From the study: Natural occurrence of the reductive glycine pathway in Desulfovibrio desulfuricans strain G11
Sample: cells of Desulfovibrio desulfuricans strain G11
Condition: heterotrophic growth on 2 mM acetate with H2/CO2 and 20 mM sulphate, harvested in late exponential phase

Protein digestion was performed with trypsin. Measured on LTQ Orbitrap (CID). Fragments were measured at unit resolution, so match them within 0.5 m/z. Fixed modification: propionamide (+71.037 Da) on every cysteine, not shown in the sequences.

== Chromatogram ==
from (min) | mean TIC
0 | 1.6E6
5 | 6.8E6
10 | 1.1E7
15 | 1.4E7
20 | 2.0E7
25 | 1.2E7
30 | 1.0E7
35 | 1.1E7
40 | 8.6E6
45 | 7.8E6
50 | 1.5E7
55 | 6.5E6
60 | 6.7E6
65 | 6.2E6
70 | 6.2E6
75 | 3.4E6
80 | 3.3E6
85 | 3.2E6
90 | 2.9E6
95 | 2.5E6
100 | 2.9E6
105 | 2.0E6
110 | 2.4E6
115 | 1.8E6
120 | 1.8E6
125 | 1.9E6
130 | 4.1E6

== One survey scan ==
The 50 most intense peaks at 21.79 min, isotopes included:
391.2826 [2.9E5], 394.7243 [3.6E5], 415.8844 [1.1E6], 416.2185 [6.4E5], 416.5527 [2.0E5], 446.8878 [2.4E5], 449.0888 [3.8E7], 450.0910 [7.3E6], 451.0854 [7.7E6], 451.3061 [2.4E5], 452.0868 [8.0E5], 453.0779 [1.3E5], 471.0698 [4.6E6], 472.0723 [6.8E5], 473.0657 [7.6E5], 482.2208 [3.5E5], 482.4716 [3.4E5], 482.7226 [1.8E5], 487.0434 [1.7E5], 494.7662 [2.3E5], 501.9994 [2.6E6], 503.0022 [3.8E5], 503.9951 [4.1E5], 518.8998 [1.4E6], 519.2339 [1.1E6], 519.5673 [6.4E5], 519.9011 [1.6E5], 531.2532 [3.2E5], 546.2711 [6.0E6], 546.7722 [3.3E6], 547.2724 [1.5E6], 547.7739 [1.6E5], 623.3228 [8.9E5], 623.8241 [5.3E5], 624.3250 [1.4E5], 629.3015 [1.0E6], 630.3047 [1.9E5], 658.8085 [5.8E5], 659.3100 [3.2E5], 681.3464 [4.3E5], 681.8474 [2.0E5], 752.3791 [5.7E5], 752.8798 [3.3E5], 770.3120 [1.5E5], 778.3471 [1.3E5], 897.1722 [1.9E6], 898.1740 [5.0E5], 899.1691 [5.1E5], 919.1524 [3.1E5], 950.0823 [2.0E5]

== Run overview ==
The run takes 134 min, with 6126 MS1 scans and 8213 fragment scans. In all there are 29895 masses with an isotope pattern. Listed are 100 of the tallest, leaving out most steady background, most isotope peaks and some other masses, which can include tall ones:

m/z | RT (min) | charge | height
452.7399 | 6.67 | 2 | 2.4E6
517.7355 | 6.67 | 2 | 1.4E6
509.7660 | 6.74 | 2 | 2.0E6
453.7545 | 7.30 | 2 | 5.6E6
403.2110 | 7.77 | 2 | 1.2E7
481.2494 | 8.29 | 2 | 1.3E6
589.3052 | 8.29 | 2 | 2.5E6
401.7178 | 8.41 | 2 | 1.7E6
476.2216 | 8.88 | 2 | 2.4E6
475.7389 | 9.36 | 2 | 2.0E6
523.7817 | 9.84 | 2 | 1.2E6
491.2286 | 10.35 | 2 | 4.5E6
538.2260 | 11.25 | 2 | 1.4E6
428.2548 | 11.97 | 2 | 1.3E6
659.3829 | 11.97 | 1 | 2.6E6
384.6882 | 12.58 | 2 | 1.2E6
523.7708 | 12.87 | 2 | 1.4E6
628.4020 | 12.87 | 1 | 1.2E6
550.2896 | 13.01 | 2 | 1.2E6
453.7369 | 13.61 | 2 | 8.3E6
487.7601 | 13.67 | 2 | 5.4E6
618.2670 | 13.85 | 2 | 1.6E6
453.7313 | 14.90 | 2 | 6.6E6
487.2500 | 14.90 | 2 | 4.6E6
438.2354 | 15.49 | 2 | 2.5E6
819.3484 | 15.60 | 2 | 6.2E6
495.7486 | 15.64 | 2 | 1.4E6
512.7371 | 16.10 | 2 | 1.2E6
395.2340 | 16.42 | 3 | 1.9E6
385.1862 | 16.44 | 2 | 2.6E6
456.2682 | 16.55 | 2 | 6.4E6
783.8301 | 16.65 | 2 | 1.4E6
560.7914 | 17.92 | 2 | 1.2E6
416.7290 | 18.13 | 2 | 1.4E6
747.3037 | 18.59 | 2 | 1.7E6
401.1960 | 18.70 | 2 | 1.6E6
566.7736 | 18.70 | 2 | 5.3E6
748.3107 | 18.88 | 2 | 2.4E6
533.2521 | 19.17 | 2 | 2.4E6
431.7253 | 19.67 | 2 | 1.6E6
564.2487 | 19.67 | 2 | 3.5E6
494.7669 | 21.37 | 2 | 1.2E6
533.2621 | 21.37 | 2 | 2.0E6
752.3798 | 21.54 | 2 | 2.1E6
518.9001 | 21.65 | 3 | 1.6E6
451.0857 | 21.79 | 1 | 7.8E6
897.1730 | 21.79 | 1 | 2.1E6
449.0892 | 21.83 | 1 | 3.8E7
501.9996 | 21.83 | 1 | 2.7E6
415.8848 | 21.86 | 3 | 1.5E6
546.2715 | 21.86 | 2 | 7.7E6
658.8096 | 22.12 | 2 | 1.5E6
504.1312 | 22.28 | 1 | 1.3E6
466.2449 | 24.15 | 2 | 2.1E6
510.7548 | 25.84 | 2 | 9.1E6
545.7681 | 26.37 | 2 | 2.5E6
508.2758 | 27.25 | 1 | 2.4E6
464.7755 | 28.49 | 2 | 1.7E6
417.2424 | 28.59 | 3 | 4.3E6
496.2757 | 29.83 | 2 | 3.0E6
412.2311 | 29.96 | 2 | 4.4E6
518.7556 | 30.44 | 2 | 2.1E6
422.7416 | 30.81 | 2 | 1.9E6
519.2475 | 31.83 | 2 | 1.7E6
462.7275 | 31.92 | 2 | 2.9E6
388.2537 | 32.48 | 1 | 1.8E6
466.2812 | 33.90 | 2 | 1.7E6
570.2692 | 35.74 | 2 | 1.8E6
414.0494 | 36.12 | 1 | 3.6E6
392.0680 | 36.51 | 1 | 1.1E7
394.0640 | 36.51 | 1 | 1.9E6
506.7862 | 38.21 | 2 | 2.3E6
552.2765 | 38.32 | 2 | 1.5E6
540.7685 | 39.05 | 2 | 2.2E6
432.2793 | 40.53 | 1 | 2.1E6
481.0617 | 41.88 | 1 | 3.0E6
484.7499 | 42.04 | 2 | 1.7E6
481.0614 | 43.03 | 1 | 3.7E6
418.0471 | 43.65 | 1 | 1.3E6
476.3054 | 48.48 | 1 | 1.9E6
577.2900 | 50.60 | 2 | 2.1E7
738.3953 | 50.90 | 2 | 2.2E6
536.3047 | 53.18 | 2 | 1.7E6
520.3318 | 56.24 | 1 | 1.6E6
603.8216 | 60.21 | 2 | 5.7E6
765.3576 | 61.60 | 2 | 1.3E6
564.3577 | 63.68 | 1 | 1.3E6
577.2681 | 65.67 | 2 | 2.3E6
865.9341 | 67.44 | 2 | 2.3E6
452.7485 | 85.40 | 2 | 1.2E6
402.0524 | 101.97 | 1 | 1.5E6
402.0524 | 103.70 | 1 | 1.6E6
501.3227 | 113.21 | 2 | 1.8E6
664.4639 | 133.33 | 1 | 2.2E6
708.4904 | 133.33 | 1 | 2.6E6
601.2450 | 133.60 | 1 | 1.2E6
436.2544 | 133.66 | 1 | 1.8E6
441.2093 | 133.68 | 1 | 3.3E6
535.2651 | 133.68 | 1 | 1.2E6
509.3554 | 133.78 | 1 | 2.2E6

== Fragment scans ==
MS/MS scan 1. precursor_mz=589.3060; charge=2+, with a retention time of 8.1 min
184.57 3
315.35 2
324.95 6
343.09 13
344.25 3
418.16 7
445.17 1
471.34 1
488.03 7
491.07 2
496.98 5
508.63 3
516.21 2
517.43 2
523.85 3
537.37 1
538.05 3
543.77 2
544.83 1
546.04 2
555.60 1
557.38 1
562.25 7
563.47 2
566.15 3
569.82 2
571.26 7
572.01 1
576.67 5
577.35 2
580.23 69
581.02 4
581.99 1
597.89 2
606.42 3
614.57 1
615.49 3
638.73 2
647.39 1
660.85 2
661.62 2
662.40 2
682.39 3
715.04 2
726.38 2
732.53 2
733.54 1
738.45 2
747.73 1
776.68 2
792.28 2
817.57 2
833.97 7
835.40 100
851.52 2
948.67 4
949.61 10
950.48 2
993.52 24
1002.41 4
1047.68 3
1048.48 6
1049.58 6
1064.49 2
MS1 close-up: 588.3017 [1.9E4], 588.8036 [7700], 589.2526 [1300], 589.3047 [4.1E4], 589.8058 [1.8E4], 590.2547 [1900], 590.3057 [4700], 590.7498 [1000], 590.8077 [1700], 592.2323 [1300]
Best candidate: IAGTPSSTGTASK [0.99]
Fragment matches:
m/z 738.45: y8+
m/z 835.40: y9+ +P
m/z 418.16: y9++
m/z 993.52: y11+ +GT
m/z 1064.49: y12+ +A
m/z 343.09: b4+
m/z 580.23: precursor-H2O++

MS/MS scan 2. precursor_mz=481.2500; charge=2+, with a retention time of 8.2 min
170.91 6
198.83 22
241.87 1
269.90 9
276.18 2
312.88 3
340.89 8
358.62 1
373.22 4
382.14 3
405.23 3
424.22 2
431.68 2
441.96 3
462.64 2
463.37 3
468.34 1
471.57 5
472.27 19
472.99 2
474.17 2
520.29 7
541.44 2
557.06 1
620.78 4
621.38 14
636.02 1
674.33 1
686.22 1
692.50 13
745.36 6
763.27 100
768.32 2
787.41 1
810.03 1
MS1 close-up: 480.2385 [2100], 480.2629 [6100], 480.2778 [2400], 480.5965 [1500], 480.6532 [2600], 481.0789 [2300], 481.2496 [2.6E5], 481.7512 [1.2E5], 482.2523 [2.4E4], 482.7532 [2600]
Best candidate: VVAATDETR [0.99]
Fragment matches:
m/z 276.18: y2+ +TR
m/z 405.23: y3+ +E
m/z 520.29: y4+ +D
m/z 621.38: y5+ +T
m/z 692.50: y6+ +A
m/z 763.27: y7+ +A
m/z 382.14: y7++
m/z 198.83: b2+ +VV
m/z 269.90: b3+ +A
m/z 745.36: y7-H2O+
m/z 373.22: y7-H2O++
m/z 424.22: b5-H2O+
m/z 472.27: precursor-H2O++

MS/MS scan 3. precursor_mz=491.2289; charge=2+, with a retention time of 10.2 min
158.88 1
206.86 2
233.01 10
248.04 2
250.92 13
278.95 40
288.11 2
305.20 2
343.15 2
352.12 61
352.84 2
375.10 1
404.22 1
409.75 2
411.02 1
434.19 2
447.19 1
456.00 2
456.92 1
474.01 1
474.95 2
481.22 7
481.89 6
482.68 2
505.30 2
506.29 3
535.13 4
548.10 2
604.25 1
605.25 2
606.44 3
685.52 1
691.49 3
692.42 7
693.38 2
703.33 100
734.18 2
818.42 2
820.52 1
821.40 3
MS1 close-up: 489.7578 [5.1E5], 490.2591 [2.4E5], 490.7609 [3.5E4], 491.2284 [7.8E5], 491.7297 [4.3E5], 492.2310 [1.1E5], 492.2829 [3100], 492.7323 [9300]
Best candidate: YDPATGETK [0.99]
Fragment matches:
m/z 434.19: y4+
m/z 535.13: y5+ +T
m/z 606.44: y6+ +A
m/z 703.33: y7+ +P
m/z 352.12: y7++
m/z 818.42: y8+ +D
m/z 278.95: b2+ +YD
m/z 605.25: b6+
m/z 250.92: a2+

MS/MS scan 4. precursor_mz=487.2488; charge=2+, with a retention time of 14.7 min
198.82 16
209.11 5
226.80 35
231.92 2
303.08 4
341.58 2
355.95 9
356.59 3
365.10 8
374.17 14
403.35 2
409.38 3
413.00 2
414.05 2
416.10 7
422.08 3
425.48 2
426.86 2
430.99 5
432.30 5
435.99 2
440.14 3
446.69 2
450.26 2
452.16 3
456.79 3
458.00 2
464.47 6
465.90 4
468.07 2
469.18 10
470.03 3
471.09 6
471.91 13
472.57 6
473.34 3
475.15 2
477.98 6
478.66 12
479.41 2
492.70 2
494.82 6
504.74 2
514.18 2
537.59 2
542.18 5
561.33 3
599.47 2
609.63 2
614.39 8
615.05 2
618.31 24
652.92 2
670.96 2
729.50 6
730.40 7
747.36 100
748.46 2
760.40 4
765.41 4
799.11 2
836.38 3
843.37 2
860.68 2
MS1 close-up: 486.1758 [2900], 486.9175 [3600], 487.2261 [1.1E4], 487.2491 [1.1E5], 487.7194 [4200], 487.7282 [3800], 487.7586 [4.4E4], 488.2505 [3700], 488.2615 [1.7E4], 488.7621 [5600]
Best candidate: LLEGEEQR [0.99]
Fragment matches:
m/z 303.08: y2+ +QR
m/z 432.30: y3+ +E
m/z 618.31: y5+ +GE
m/z 747.36: y6+ +E
m/z 374.17: y6++
m/z 226.80: b2+ +LL
m/z 355.95: b3+ +E
m/z 542.18: b5+ +GE
m/z 209.11: b2-H2O+
m/z 748.46: y6+ iso1

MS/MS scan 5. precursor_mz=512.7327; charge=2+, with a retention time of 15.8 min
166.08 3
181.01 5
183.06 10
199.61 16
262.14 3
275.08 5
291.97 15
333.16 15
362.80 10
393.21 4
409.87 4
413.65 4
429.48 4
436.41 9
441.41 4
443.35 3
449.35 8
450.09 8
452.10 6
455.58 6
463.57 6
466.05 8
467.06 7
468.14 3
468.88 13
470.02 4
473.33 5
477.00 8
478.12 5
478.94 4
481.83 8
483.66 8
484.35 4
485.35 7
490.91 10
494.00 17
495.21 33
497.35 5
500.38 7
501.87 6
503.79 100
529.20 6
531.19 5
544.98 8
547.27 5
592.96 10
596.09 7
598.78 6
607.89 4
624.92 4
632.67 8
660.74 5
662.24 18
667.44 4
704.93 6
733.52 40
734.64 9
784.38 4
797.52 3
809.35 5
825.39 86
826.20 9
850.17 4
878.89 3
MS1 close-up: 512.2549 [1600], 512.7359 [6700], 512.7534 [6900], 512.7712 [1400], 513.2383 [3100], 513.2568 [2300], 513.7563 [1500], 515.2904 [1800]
Best candidate: AQYDDVASR [0.90]
Fragment matches:
m/z 262.14: y2+ +SR
m/z 333.16: y3+ +A
m/z 547.27: y5+ +DV
m/z 662.24: y6+ +D
m/z 825.39: y7+ +Y
m/z 477.00: y8++ +Q
m/z 362.80: b3+ +AQY
m/z 592.96: b5+ +DD
m/z 850.17: b8+ +VAS
m/z 529.20: y5-H2O+
m/z 183.06: b2-NH3+
m/z 450.09: a4+
m/z 503.79: precursor-H2O++
m/z 826.20: y7+ iso1

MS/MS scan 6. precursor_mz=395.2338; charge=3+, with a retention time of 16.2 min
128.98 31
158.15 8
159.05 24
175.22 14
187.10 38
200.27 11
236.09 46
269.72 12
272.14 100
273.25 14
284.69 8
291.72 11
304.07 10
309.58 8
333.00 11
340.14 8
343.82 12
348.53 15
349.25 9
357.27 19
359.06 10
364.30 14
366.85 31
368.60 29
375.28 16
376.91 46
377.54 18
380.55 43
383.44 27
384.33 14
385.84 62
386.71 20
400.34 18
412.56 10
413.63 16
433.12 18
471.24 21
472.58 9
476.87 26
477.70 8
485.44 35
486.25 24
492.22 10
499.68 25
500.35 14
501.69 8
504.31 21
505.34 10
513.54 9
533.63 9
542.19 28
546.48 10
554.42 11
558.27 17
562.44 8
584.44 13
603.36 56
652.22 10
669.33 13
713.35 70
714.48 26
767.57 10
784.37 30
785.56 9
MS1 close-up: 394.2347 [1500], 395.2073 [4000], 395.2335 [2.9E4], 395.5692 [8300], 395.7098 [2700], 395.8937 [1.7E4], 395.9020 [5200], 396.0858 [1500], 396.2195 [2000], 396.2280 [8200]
Best candidate: TLRVNEAKPR [0.99]
Fragment matches:
m/z 175.22: y1+ +R
m/z 272.14: y2+ +P
m/z 400.34: y3+ +K
m/z 471.24: y4+ +A
m/z 485.44: y8++
m/z 713.35: b6+
m/z 357.27: b6++
m/z 784.37: b7+ +A
m/z 187.10: a2+
m/z 236.09: y4++ or b4++
m/z 714.48: b6+ iso1
m/z 785.56: b7+ iso1

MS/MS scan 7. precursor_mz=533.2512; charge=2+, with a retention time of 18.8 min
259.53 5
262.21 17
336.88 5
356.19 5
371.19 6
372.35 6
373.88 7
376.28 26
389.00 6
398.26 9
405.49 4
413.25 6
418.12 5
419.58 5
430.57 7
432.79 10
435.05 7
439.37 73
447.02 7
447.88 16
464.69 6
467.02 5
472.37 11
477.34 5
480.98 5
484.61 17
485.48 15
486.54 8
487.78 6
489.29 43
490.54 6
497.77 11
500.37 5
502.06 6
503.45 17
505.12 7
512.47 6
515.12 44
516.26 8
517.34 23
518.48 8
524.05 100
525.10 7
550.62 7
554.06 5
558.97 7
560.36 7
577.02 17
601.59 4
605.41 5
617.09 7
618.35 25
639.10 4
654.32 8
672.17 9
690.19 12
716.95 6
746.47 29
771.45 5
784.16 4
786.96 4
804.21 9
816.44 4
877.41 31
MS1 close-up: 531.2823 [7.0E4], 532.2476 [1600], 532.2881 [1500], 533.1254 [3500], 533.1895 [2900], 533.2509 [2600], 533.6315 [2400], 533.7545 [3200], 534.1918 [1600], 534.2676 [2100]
Best candidate: STMQELNSR [0.99]
Fragment matches:
m/z 262.21: y2+ +SR
m/z 376.28: y3+ +N
m/z 489.29: y4+ +L
m/z 618.35: y5+ +E
m/z 746.47: y6+ +Q
m/z 877.41: y7+ +M
m/z 439.37: y7++
m/z 577.02: b5+
m/z 690.19: b6+ +L
m/z 804.21: b7+ +N
m/z 672.17: b6-H2O+
m/z 524.05: precursor-H2O++

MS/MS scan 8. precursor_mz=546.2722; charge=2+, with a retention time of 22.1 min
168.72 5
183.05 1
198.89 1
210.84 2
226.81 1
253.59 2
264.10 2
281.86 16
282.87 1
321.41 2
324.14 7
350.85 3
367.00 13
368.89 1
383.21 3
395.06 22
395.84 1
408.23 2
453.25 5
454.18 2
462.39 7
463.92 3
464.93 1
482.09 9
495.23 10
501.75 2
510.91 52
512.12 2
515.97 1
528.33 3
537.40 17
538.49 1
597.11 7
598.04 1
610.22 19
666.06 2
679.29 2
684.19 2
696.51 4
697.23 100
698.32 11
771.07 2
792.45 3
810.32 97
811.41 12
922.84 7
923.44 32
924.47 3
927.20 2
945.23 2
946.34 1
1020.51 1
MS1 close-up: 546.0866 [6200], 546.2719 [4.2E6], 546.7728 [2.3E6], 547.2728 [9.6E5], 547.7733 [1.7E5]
Best candidate: APILSDSSCK [0.99]
Fragment matches:
m/z 408.23: y3+ +SCK
m/z 495.23: y4+ +S
m/z 610.22: y5+ +D
m/z 697.23: y6+ +S
m/z 810.32: y7+ +L
m/z 923.44: y8+ +I
m/z 462.39: y8++
m/z 510.91: y9++ +P
m/z 281.86: b3+ +API
m/z 395.06: b4+ +L
m/z 482.09: b5+ +S
m/z 597.11: b6+ +D
m/z 679.29: y6-H2O+
m/z 453.25: y8-H2O++
m/z 264.10: b3-H2O+
m/z 927.20: b9-H2O+
m/z 367.00: a4+
m/z 537.40: precursor-H2O++
m/z 598.04: b6+ iso1
m/z 698.32: y6+ iso1
m/z 811.41: y7+ iso1
m/z 924.47: y8+ iso1

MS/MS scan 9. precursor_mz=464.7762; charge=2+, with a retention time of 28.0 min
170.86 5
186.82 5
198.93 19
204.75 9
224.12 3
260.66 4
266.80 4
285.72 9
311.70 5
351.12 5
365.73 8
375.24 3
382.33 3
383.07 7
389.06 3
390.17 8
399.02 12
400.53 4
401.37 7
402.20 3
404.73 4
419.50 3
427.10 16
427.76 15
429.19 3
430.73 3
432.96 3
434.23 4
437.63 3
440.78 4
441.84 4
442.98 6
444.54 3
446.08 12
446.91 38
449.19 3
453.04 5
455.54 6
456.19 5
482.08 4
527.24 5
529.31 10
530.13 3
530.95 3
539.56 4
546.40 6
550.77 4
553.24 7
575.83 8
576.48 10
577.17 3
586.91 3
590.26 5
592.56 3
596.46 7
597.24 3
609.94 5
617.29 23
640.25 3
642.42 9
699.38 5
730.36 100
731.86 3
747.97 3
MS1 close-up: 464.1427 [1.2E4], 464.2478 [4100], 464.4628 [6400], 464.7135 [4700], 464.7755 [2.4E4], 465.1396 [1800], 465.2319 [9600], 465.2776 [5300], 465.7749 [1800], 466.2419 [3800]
Best candidate: VVIADVNAK [0.95]
Fragment matches:
m/z 617.29: y6+
m/z 730.36: y7+ +I
m/z 198.93: b2+ +VV
m/z 529.31: y5-NH3+
m/z 530.13: y5-NH3+ iso1

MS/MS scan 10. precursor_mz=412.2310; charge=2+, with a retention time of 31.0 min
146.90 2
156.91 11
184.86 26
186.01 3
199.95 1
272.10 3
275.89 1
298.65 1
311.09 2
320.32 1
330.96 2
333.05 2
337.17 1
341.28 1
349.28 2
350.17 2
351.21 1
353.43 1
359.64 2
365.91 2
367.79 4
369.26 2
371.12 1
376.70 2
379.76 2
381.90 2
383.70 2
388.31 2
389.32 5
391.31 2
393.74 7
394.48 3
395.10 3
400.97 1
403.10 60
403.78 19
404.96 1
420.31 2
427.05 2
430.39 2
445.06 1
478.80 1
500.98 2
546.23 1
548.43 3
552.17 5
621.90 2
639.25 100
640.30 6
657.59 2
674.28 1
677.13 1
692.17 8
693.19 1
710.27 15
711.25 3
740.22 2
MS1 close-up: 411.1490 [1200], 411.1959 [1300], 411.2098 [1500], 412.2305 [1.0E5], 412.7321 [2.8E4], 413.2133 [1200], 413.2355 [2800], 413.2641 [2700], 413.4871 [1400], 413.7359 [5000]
Best candidate: LASYLEK [0.99]
Fragment matches:
m/z 389.32: y3+ +LEK
m/z 552.17: y4+ +Y
m/z 639.25: y5+ +S
m/z 710.27: y6+ +A
m/z 184.86: b2+ +LA
m/z 272.10: b3+ +S
m/z 548.43: b5+ +YL
m/z 692.17: y6-H2O+
m/z 156.91: a2+
m/z 403.10: precursor-H2O++
m/z 640.30: y5+ iso1
m/z 693.19: y6-H2O+ iso1
m/z 711.25: y6+ iso1

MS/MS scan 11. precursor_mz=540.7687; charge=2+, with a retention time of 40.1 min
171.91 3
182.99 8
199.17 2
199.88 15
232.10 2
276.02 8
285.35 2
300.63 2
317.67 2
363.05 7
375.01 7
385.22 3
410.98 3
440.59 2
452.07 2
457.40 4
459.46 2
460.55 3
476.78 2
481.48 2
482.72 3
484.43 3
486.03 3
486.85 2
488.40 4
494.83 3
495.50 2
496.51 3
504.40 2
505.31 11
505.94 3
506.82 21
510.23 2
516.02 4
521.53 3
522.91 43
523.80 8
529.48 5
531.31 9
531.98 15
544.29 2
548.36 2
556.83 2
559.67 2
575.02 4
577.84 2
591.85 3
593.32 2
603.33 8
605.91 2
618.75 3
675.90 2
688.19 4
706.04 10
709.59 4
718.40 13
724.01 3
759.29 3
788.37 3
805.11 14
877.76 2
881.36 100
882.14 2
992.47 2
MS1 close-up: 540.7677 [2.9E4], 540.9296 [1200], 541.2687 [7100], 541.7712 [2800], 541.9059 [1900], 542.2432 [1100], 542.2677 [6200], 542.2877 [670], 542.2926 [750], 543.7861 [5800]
Best candidate: AQYDDIVTR [0.99]
Fragment matches:
m/z 276.02: y2+ +TR
m/z 375.01: y3+ +V
m/z 603.33: y5+ +DI
m/z 718.40: y6+ +D
m/z 881.36: y7+ +Y
m/z 505.31: y8++ +Q
m/z 199.88: b2+ +AQ
m/z 363.05: b3+ +Y
m/z 706.04: b6+ +DDI
m/z 805.11: b7+ +V
m/z 182.99: b2-NH3+
m/z 575.02: b5-H2O+
m/z 688.19: b6-H2O+
m/z 788.37: b7-NH3+
m/z 171.91: a2+
m/z 531.98: precursor-H2O++

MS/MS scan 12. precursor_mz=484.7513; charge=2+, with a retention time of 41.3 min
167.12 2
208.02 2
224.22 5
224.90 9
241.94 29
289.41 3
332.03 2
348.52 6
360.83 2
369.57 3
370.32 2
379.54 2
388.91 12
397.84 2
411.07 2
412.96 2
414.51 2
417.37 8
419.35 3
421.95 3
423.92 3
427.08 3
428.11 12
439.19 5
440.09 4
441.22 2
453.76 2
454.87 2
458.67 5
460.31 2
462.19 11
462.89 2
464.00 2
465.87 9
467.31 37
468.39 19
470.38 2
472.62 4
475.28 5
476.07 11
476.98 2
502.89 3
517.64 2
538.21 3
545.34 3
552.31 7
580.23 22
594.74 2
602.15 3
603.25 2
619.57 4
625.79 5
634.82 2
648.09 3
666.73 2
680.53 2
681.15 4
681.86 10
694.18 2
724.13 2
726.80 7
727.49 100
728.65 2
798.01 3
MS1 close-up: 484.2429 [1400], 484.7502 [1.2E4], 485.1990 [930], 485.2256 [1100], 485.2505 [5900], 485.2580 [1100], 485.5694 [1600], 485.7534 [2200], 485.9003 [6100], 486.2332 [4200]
Best candidate: LQFYQNR [0.98]
Fragment matches:
m/z 417.37: y3+ +QNR
m/z 580.23: y4+ +Y
m/z 727.49: y5+ +F
m/z 428.11: y6++ +Q
m/z 241.94: b2+ +LQ
m/z 388.91: b3+ +F
m/z 552.31: b4+ +Y
m/z 680.53: b5+ +Q
m/z 224.22: b2-H2O+
m/z 224.90: b2-NH3+
m/z 476.07: precursor-H2O++
m/z 728.65: y5+ iso1

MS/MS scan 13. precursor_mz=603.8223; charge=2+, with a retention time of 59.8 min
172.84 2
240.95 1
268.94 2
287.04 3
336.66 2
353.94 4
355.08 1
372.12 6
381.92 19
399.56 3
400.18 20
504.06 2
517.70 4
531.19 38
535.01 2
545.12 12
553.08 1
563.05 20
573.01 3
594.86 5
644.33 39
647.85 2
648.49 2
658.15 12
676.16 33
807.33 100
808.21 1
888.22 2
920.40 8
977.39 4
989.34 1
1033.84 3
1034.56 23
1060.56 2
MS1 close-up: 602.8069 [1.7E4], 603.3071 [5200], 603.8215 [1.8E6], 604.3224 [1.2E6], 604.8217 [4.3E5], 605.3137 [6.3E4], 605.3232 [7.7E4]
Best candidate: TAGGLYIPDTAK [0.99]
Fragment matches:
m/z 531.19: y5+
m/z 644.33: y6+ +I
m/z 807.33: y7+ +Y
m/z 920.40: y8+ +L
m/z 977.39: y9+ +G
m/z 1034.56: y10+ +G
m/z 517.70: y10++
m/z 287.04: b4+
m/z 400.18: b5+ +L
m/z 563.05: b6+ +Y
m/z 676.16: b7+ +I
m/z 888.22: b9+ +PD
m/z 989.34: b10+ +T
m/z 268.94: b4-H2O+
m/z 381.92: b5-H2O+
m/z 545.12: b6-H2O+
m/z 658.15: b7-H2O+
m/z 372.12: a5+
m/z 594.86: precursor-H2O++
m/z 808.21: y7+ iso1

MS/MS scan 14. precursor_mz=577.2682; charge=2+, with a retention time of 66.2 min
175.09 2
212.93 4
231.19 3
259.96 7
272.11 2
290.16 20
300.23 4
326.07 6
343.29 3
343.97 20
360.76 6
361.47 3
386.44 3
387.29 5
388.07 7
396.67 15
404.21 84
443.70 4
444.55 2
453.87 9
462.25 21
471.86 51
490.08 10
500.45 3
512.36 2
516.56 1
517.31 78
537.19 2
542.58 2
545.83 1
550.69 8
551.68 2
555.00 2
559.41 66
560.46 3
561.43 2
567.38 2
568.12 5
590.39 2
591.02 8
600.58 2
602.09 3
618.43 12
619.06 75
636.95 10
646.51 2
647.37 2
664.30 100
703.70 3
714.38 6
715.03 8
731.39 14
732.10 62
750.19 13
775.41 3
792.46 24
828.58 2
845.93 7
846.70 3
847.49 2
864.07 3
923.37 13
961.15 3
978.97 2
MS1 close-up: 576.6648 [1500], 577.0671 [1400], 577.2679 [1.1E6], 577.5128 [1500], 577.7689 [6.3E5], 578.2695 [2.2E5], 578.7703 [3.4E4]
Best candidate: ETMQFLNDR [0.99]
Fragment matches:
m/z 175.09: y1+ +R
m/z 290.16: y2+ +D
m/z 404.21: y3+ +N
m/z 517.31: y4+ +L
m/z 664.30: y5+ +F
m/z 792.46: y6+ +Q
m/z 396.67: y6++
m/z 923.37: y7+ +M
m/z 231.19: b2+ +ET
m/z 490.08: b4+ +MQ
m/z 750.19: b6+ +FL
m/z 647.37: y5-NH3+
m/z 775.41: y6-NH3+
m/z 212.93: b2-H2O+
m/z 343.97: b3-H2O+
m/z 462.25: y7++ or a4+

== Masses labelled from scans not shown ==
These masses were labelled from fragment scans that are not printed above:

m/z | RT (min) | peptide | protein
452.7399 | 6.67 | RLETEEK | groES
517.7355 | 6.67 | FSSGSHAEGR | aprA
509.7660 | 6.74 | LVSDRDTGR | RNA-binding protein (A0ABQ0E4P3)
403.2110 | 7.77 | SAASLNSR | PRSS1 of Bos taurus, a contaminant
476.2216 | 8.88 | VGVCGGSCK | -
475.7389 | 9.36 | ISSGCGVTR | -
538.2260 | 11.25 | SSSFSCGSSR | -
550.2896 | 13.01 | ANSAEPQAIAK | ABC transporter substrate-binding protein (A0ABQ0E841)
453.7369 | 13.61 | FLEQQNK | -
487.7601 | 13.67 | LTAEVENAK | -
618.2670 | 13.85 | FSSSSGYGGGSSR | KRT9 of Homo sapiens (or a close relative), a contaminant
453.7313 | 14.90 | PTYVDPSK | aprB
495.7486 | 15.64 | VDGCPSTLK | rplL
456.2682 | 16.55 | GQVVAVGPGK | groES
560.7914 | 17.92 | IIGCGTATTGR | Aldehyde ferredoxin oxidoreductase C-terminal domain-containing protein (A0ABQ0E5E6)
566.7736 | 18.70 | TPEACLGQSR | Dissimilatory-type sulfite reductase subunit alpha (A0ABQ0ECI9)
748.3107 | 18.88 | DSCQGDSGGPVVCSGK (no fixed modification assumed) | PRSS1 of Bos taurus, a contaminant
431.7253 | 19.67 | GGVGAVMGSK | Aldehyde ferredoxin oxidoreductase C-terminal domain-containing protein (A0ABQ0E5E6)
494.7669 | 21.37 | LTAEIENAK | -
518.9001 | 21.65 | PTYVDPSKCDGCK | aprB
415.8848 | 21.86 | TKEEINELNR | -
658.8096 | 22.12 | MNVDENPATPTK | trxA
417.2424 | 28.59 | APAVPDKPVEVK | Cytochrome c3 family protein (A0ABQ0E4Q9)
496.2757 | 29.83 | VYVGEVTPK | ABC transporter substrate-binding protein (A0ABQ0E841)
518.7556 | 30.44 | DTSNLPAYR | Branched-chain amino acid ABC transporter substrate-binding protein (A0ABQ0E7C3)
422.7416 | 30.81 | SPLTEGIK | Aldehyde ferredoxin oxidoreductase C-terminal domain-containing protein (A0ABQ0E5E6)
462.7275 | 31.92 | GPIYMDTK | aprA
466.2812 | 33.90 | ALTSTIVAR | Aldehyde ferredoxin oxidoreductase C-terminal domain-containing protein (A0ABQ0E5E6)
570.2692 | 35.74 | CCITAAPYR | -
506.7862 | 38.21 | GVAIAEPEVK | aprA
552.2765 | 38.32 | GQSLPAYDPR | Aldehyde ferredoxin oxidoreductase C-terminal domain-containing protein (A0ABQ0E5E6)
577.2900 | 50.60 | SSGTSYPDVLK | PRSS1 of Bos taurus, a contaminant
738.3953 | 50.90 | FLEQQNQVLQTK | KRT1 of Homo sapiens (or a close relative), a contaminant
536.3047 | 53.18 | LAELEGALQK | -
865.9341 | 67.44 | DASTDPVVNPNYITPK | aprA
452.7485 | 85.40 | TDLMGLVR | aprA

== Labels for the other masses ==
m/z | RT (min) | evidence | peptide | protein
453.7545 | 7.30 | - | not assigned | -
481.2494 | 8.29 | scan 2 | VVAATDETR | rpsP
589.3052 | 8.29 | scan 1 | IAGTPSSTGTASK | Bacterioferritin (A0ABQ0E6V6)
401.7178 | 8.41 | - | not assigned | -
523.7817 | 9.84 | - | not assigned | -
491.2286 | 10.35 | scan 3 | YDPATGETK | aprA
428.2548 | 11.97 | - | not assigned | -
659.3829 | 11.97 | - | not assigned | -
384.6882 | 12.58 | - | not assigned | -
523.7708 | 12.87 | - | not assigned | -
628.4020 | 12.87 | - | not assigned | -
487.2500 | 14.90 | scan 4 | LLEGEEQR | -
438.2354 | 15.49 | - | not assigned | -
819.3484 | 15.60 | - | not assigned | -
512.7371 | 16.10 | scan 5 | AQYDDVASR | -
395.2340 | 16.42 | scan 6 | TLRVNEAKPR | RNA-binding protein (A0ABQ0E4P3)
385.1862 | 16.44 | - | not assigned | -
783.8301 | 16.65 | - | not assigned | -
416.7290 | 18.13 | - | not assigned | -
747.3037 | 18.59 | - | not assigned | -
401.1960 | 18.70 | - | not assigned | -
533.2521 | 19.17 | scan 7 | STMQELNSR | KRT9 of Homo sapiens (or a close relative), a contaminant
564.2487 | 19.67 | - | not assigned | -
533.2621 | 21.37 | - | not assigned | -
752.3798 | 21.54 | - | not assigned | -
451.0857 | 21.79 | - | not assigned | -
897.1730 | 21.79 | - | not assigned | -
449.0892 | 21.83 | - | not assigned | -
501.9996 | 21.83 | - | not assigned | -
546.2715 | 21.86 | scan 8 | APILSDSSCK | PRSS1 of Bos taurus, a contaminant
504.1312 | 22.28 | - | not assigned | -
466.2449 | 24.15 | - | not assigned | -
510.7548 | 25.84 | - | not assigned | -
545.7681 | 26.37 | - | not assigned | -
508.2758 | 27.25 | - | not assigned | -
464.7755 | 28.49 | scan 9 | VVIADVNAK | Branched-chain amino acid ABC transporter substrate-binding protein (A0ABQ0E7C3)
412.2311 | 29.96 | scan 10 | LASYLEK | -
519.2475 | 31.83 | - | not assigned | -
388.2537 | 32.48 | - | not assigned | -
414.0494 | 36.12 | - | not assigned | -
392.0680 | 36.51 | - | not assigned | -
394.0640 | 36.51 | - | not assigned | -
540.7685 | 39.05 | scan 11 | AQYDDIVTR | -
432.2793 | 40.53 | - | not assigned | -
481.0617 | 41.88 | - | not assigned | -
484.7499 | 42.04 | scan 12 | LQFYQNR | -
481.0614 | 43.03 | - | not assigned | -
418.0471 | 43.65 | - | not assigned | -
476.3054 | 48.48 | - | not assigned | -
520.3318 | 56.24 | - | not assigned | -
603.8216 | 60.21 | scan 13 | TAGGLYIPDTAK | groES
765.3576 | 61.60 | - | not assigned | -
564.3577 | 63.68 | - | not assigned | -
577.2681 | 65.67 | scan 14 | ETMQFLNDR | -
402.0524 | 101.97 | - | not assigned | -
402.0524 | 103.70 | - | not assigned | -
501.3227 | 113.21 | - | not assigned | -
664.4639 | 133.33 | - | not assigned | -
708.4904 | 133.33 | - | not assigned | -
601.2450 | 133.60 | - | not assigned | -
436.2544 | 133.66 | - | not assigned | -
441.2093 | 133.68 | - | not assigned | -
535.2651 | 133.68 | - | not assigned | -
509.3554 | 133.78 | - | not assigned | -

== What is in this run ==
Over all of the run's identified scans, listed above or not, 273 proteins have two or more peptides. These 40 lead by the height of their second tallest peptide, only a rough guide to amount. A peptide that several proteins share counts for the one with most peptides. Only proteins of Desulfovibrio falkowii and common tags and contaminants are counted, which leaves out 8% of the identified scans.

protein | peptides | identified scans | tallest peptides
Serine protease 1 (PRSS1, P00760, Bos taurus), a common contaminant | 14 | 45 | 2.1E7 1.2E7 7.7E6
Co-chaperonin GroES (groES, A0ABQ0E6B4) | 13 | 27 | 6.4E6 5.7E6 2.4E6
Adenylyl-sulfate reductase subunit alpha (aprA, A0ABQ0E4A1) | 35 | 74 | 4.5E6 2.9E6 2.3E6
Keratin, type II cytoskeletal 1 (KRT1, P04264, Homo sapiens), a common contaminant | 28 | 57 | 3.5E6 2.2E6 1.7E6
RNA-binding protein (Defa_01700, A0ABQ0E4P3) | 3 | 4 | 2.0E6 1.9E6 0
Keratin, type I cytoskeletal 10 (KRT10, P13645, Homo sapiens), a common contaminant | 24 | 43 | 3.3E6 1.8E6 1.2E6
Aldehyde ferredoxin oxidoreductase C-terminal domain-containing protein (Defa_04250, A0ABQ0E5E6) | 22 | 35 | 1.9E6 1.7E6 1.6E6
Branched-chain amino acid ABC transporter substrate-binding protein (Defa_08580, A0ABQ0E7C3) | 18 | 31 | 2.1E6 1.7E6 1.2E6
Keratin, type I cytoskeletal 9 (KRT9, P35527, Homo sapiens), a common contaminant | 21 | 33 | 2.4E6 1.6E6 1.4E6
Adenylyl-sulfate reductase subunit beta (aprB, A0ABQ0E4E0) | 7 | 14 | 6.6E6 1.6E6 2.1E5
ABC transporter substrate-binding protein (Defa_13500, A0ABQ0E841) | 11 | 18 | 3.0E6 1.2E6 6.7E5
Dissimilatory-type sulfite reductase subunit alpha (dsrA_2, A0ABQ0ECI9) | 17 | 34 | 5.3E6 1.1E6 8.1E5
Cytochrome c3 family protein (Defa_01760, A0ABQ0E4Q9) | 5 | 10 | 4.3E6 9.6E5 8.7E4
Bacterioferritin (Defa_09500, A0ABQ0E6V6) | 9 | 12 | 2.5E6 9.3E5 8.2E5
Keratin, type II cytoskeletal 6A (KRT6A, P02538, Homo sapiens), a common contaminant | 31 | 51 | 9.1E5 8.4E5 7.9E5
Thioredoxin (trxA, A0ABQ0E867) | 6 | 15 | 1.5E6 8.4E5 1.8E5
Dissimilatory-type sulfite reductase subunit beta (dsrB_1, A0ABQ0E8Y1) | 13 | 30 | 1.0E6 8.1E5 6.7E5
Keratin, type I cytoskeletal 17 (KRT17, Q04695, Homo sapiens), a common contaminant | 20 | 33 | 8.8E5 7.8E5 7.4E5
TusE/DsrC/DsvC family sulfur relay protein (Defa_02750, A0ABQ0E4Z1) | 3 | 8 | 1.1E6 7.1E5 6800
Keratin, type II cytoskeletal 2 epidermal (KRT2, P35908, Homo sapiens), a common contaminant | 19 | 26 | 1.3E6 6.9E5 5.9E5
Elongation factor Tu (tuf, A0ABQ0E6E8) | 15 | 21 | 9.4E5 6.9E5 3.8E5
Nickel-dependent hydrogenase large subunit (Defa_13760, A0ABQ0E852) | 14 | 16 | 9.5E5 6.9E5 6.5E5
Sulfate adenylyltransferase (sat, A0ABQ0EAQ0) | 24 | 38 | 1.0E6 6.1E5 5.5E5
ABC transporter substrate-binding protein (Defa_04420, A0ABQ0E5D5) | 14 | 23 | 9.2E5 5.9E5 5.3E5
ATP synthase subunit alpha (atpA, A0ABQ0ECV4) | 19 | 32 | 7.3E5 5.6E5 2.5E5
Iron-containing alcohol dehydrogenase (Defa_02480, A0ABQ0E565) | 16 | 26 | 6.7E5 5.2E5 4.9E5
Large ribosomal subunit protein bL12 (rplL, A0ABQ0E6H2) | 9 | 18 | 1.4E6 5.1E5 2.5E5
Adenylate kinase (adk, A0ABQ0E4Z5) | 9 | 12 | 9.7E5 4.6E5 7.7E4
Acyl carrier protein (acpP, A0ABQ0E669) | 3 | 8 | 4.3E5 4.2E5 1.1E5
Hydrogenase iron-sulfur subunit (Defa_00590, A0ABQ0E4F5) | 23 | 30 | 4.5E5 4.0E5 3.8E5
Desulfoferrodoxin (Defa_01790, A0ABQ0E4V9) | 8 | 14 | 4.9E5 3.9E5 3.3E5
FAD-dependent oxidoreductase (Defa_00580, A0ABQ0E4D7) | 10 | 14 | 4.0E5 3.6E5 3.3E5
Basic amino acid ABC transporter substrate-binding protein (Defa_19490, A0ABQ0EA18) | 10 | 12 | 4.2E5 3.5E5 2.1E5
Dissimilatory sulfite reductase D family protein (Defa_28110, A0ABQ0EBZ1) | 5 | 23 | 5.5E5 3.2E5 1.1E5
Response regulator (Defa_17200, A0ABQ0E978) | 9 | 14 | 3.4E5 3.2E5 2.6E5
Cytochrome c7-like domain-containing protein (Defa_16900, A0ABQ0E956) | 2 | 2 | 4.0E5 3.2E5
Rubrerythrin family protein (Defa_19030, A0ABQ0E9H8) | 8 | 19 | 8.8E5 3.0E5 2.8E5
Large ribosomal subunit protein bL17 (rplQ, A0ABQ0E987) | 7 | 9 | 9.9E5 2.8E5 1.2E5
RNA-binding protein (Defa_02640, A0ABQ0E518) | 3 | 6 | 5.0E5 2.7E5 0
Zinc resistance-associated protein (Defa_17690, A0ABQ0E9H5) | 5 | 9 | 3.6E5 2.4E5 3.3E4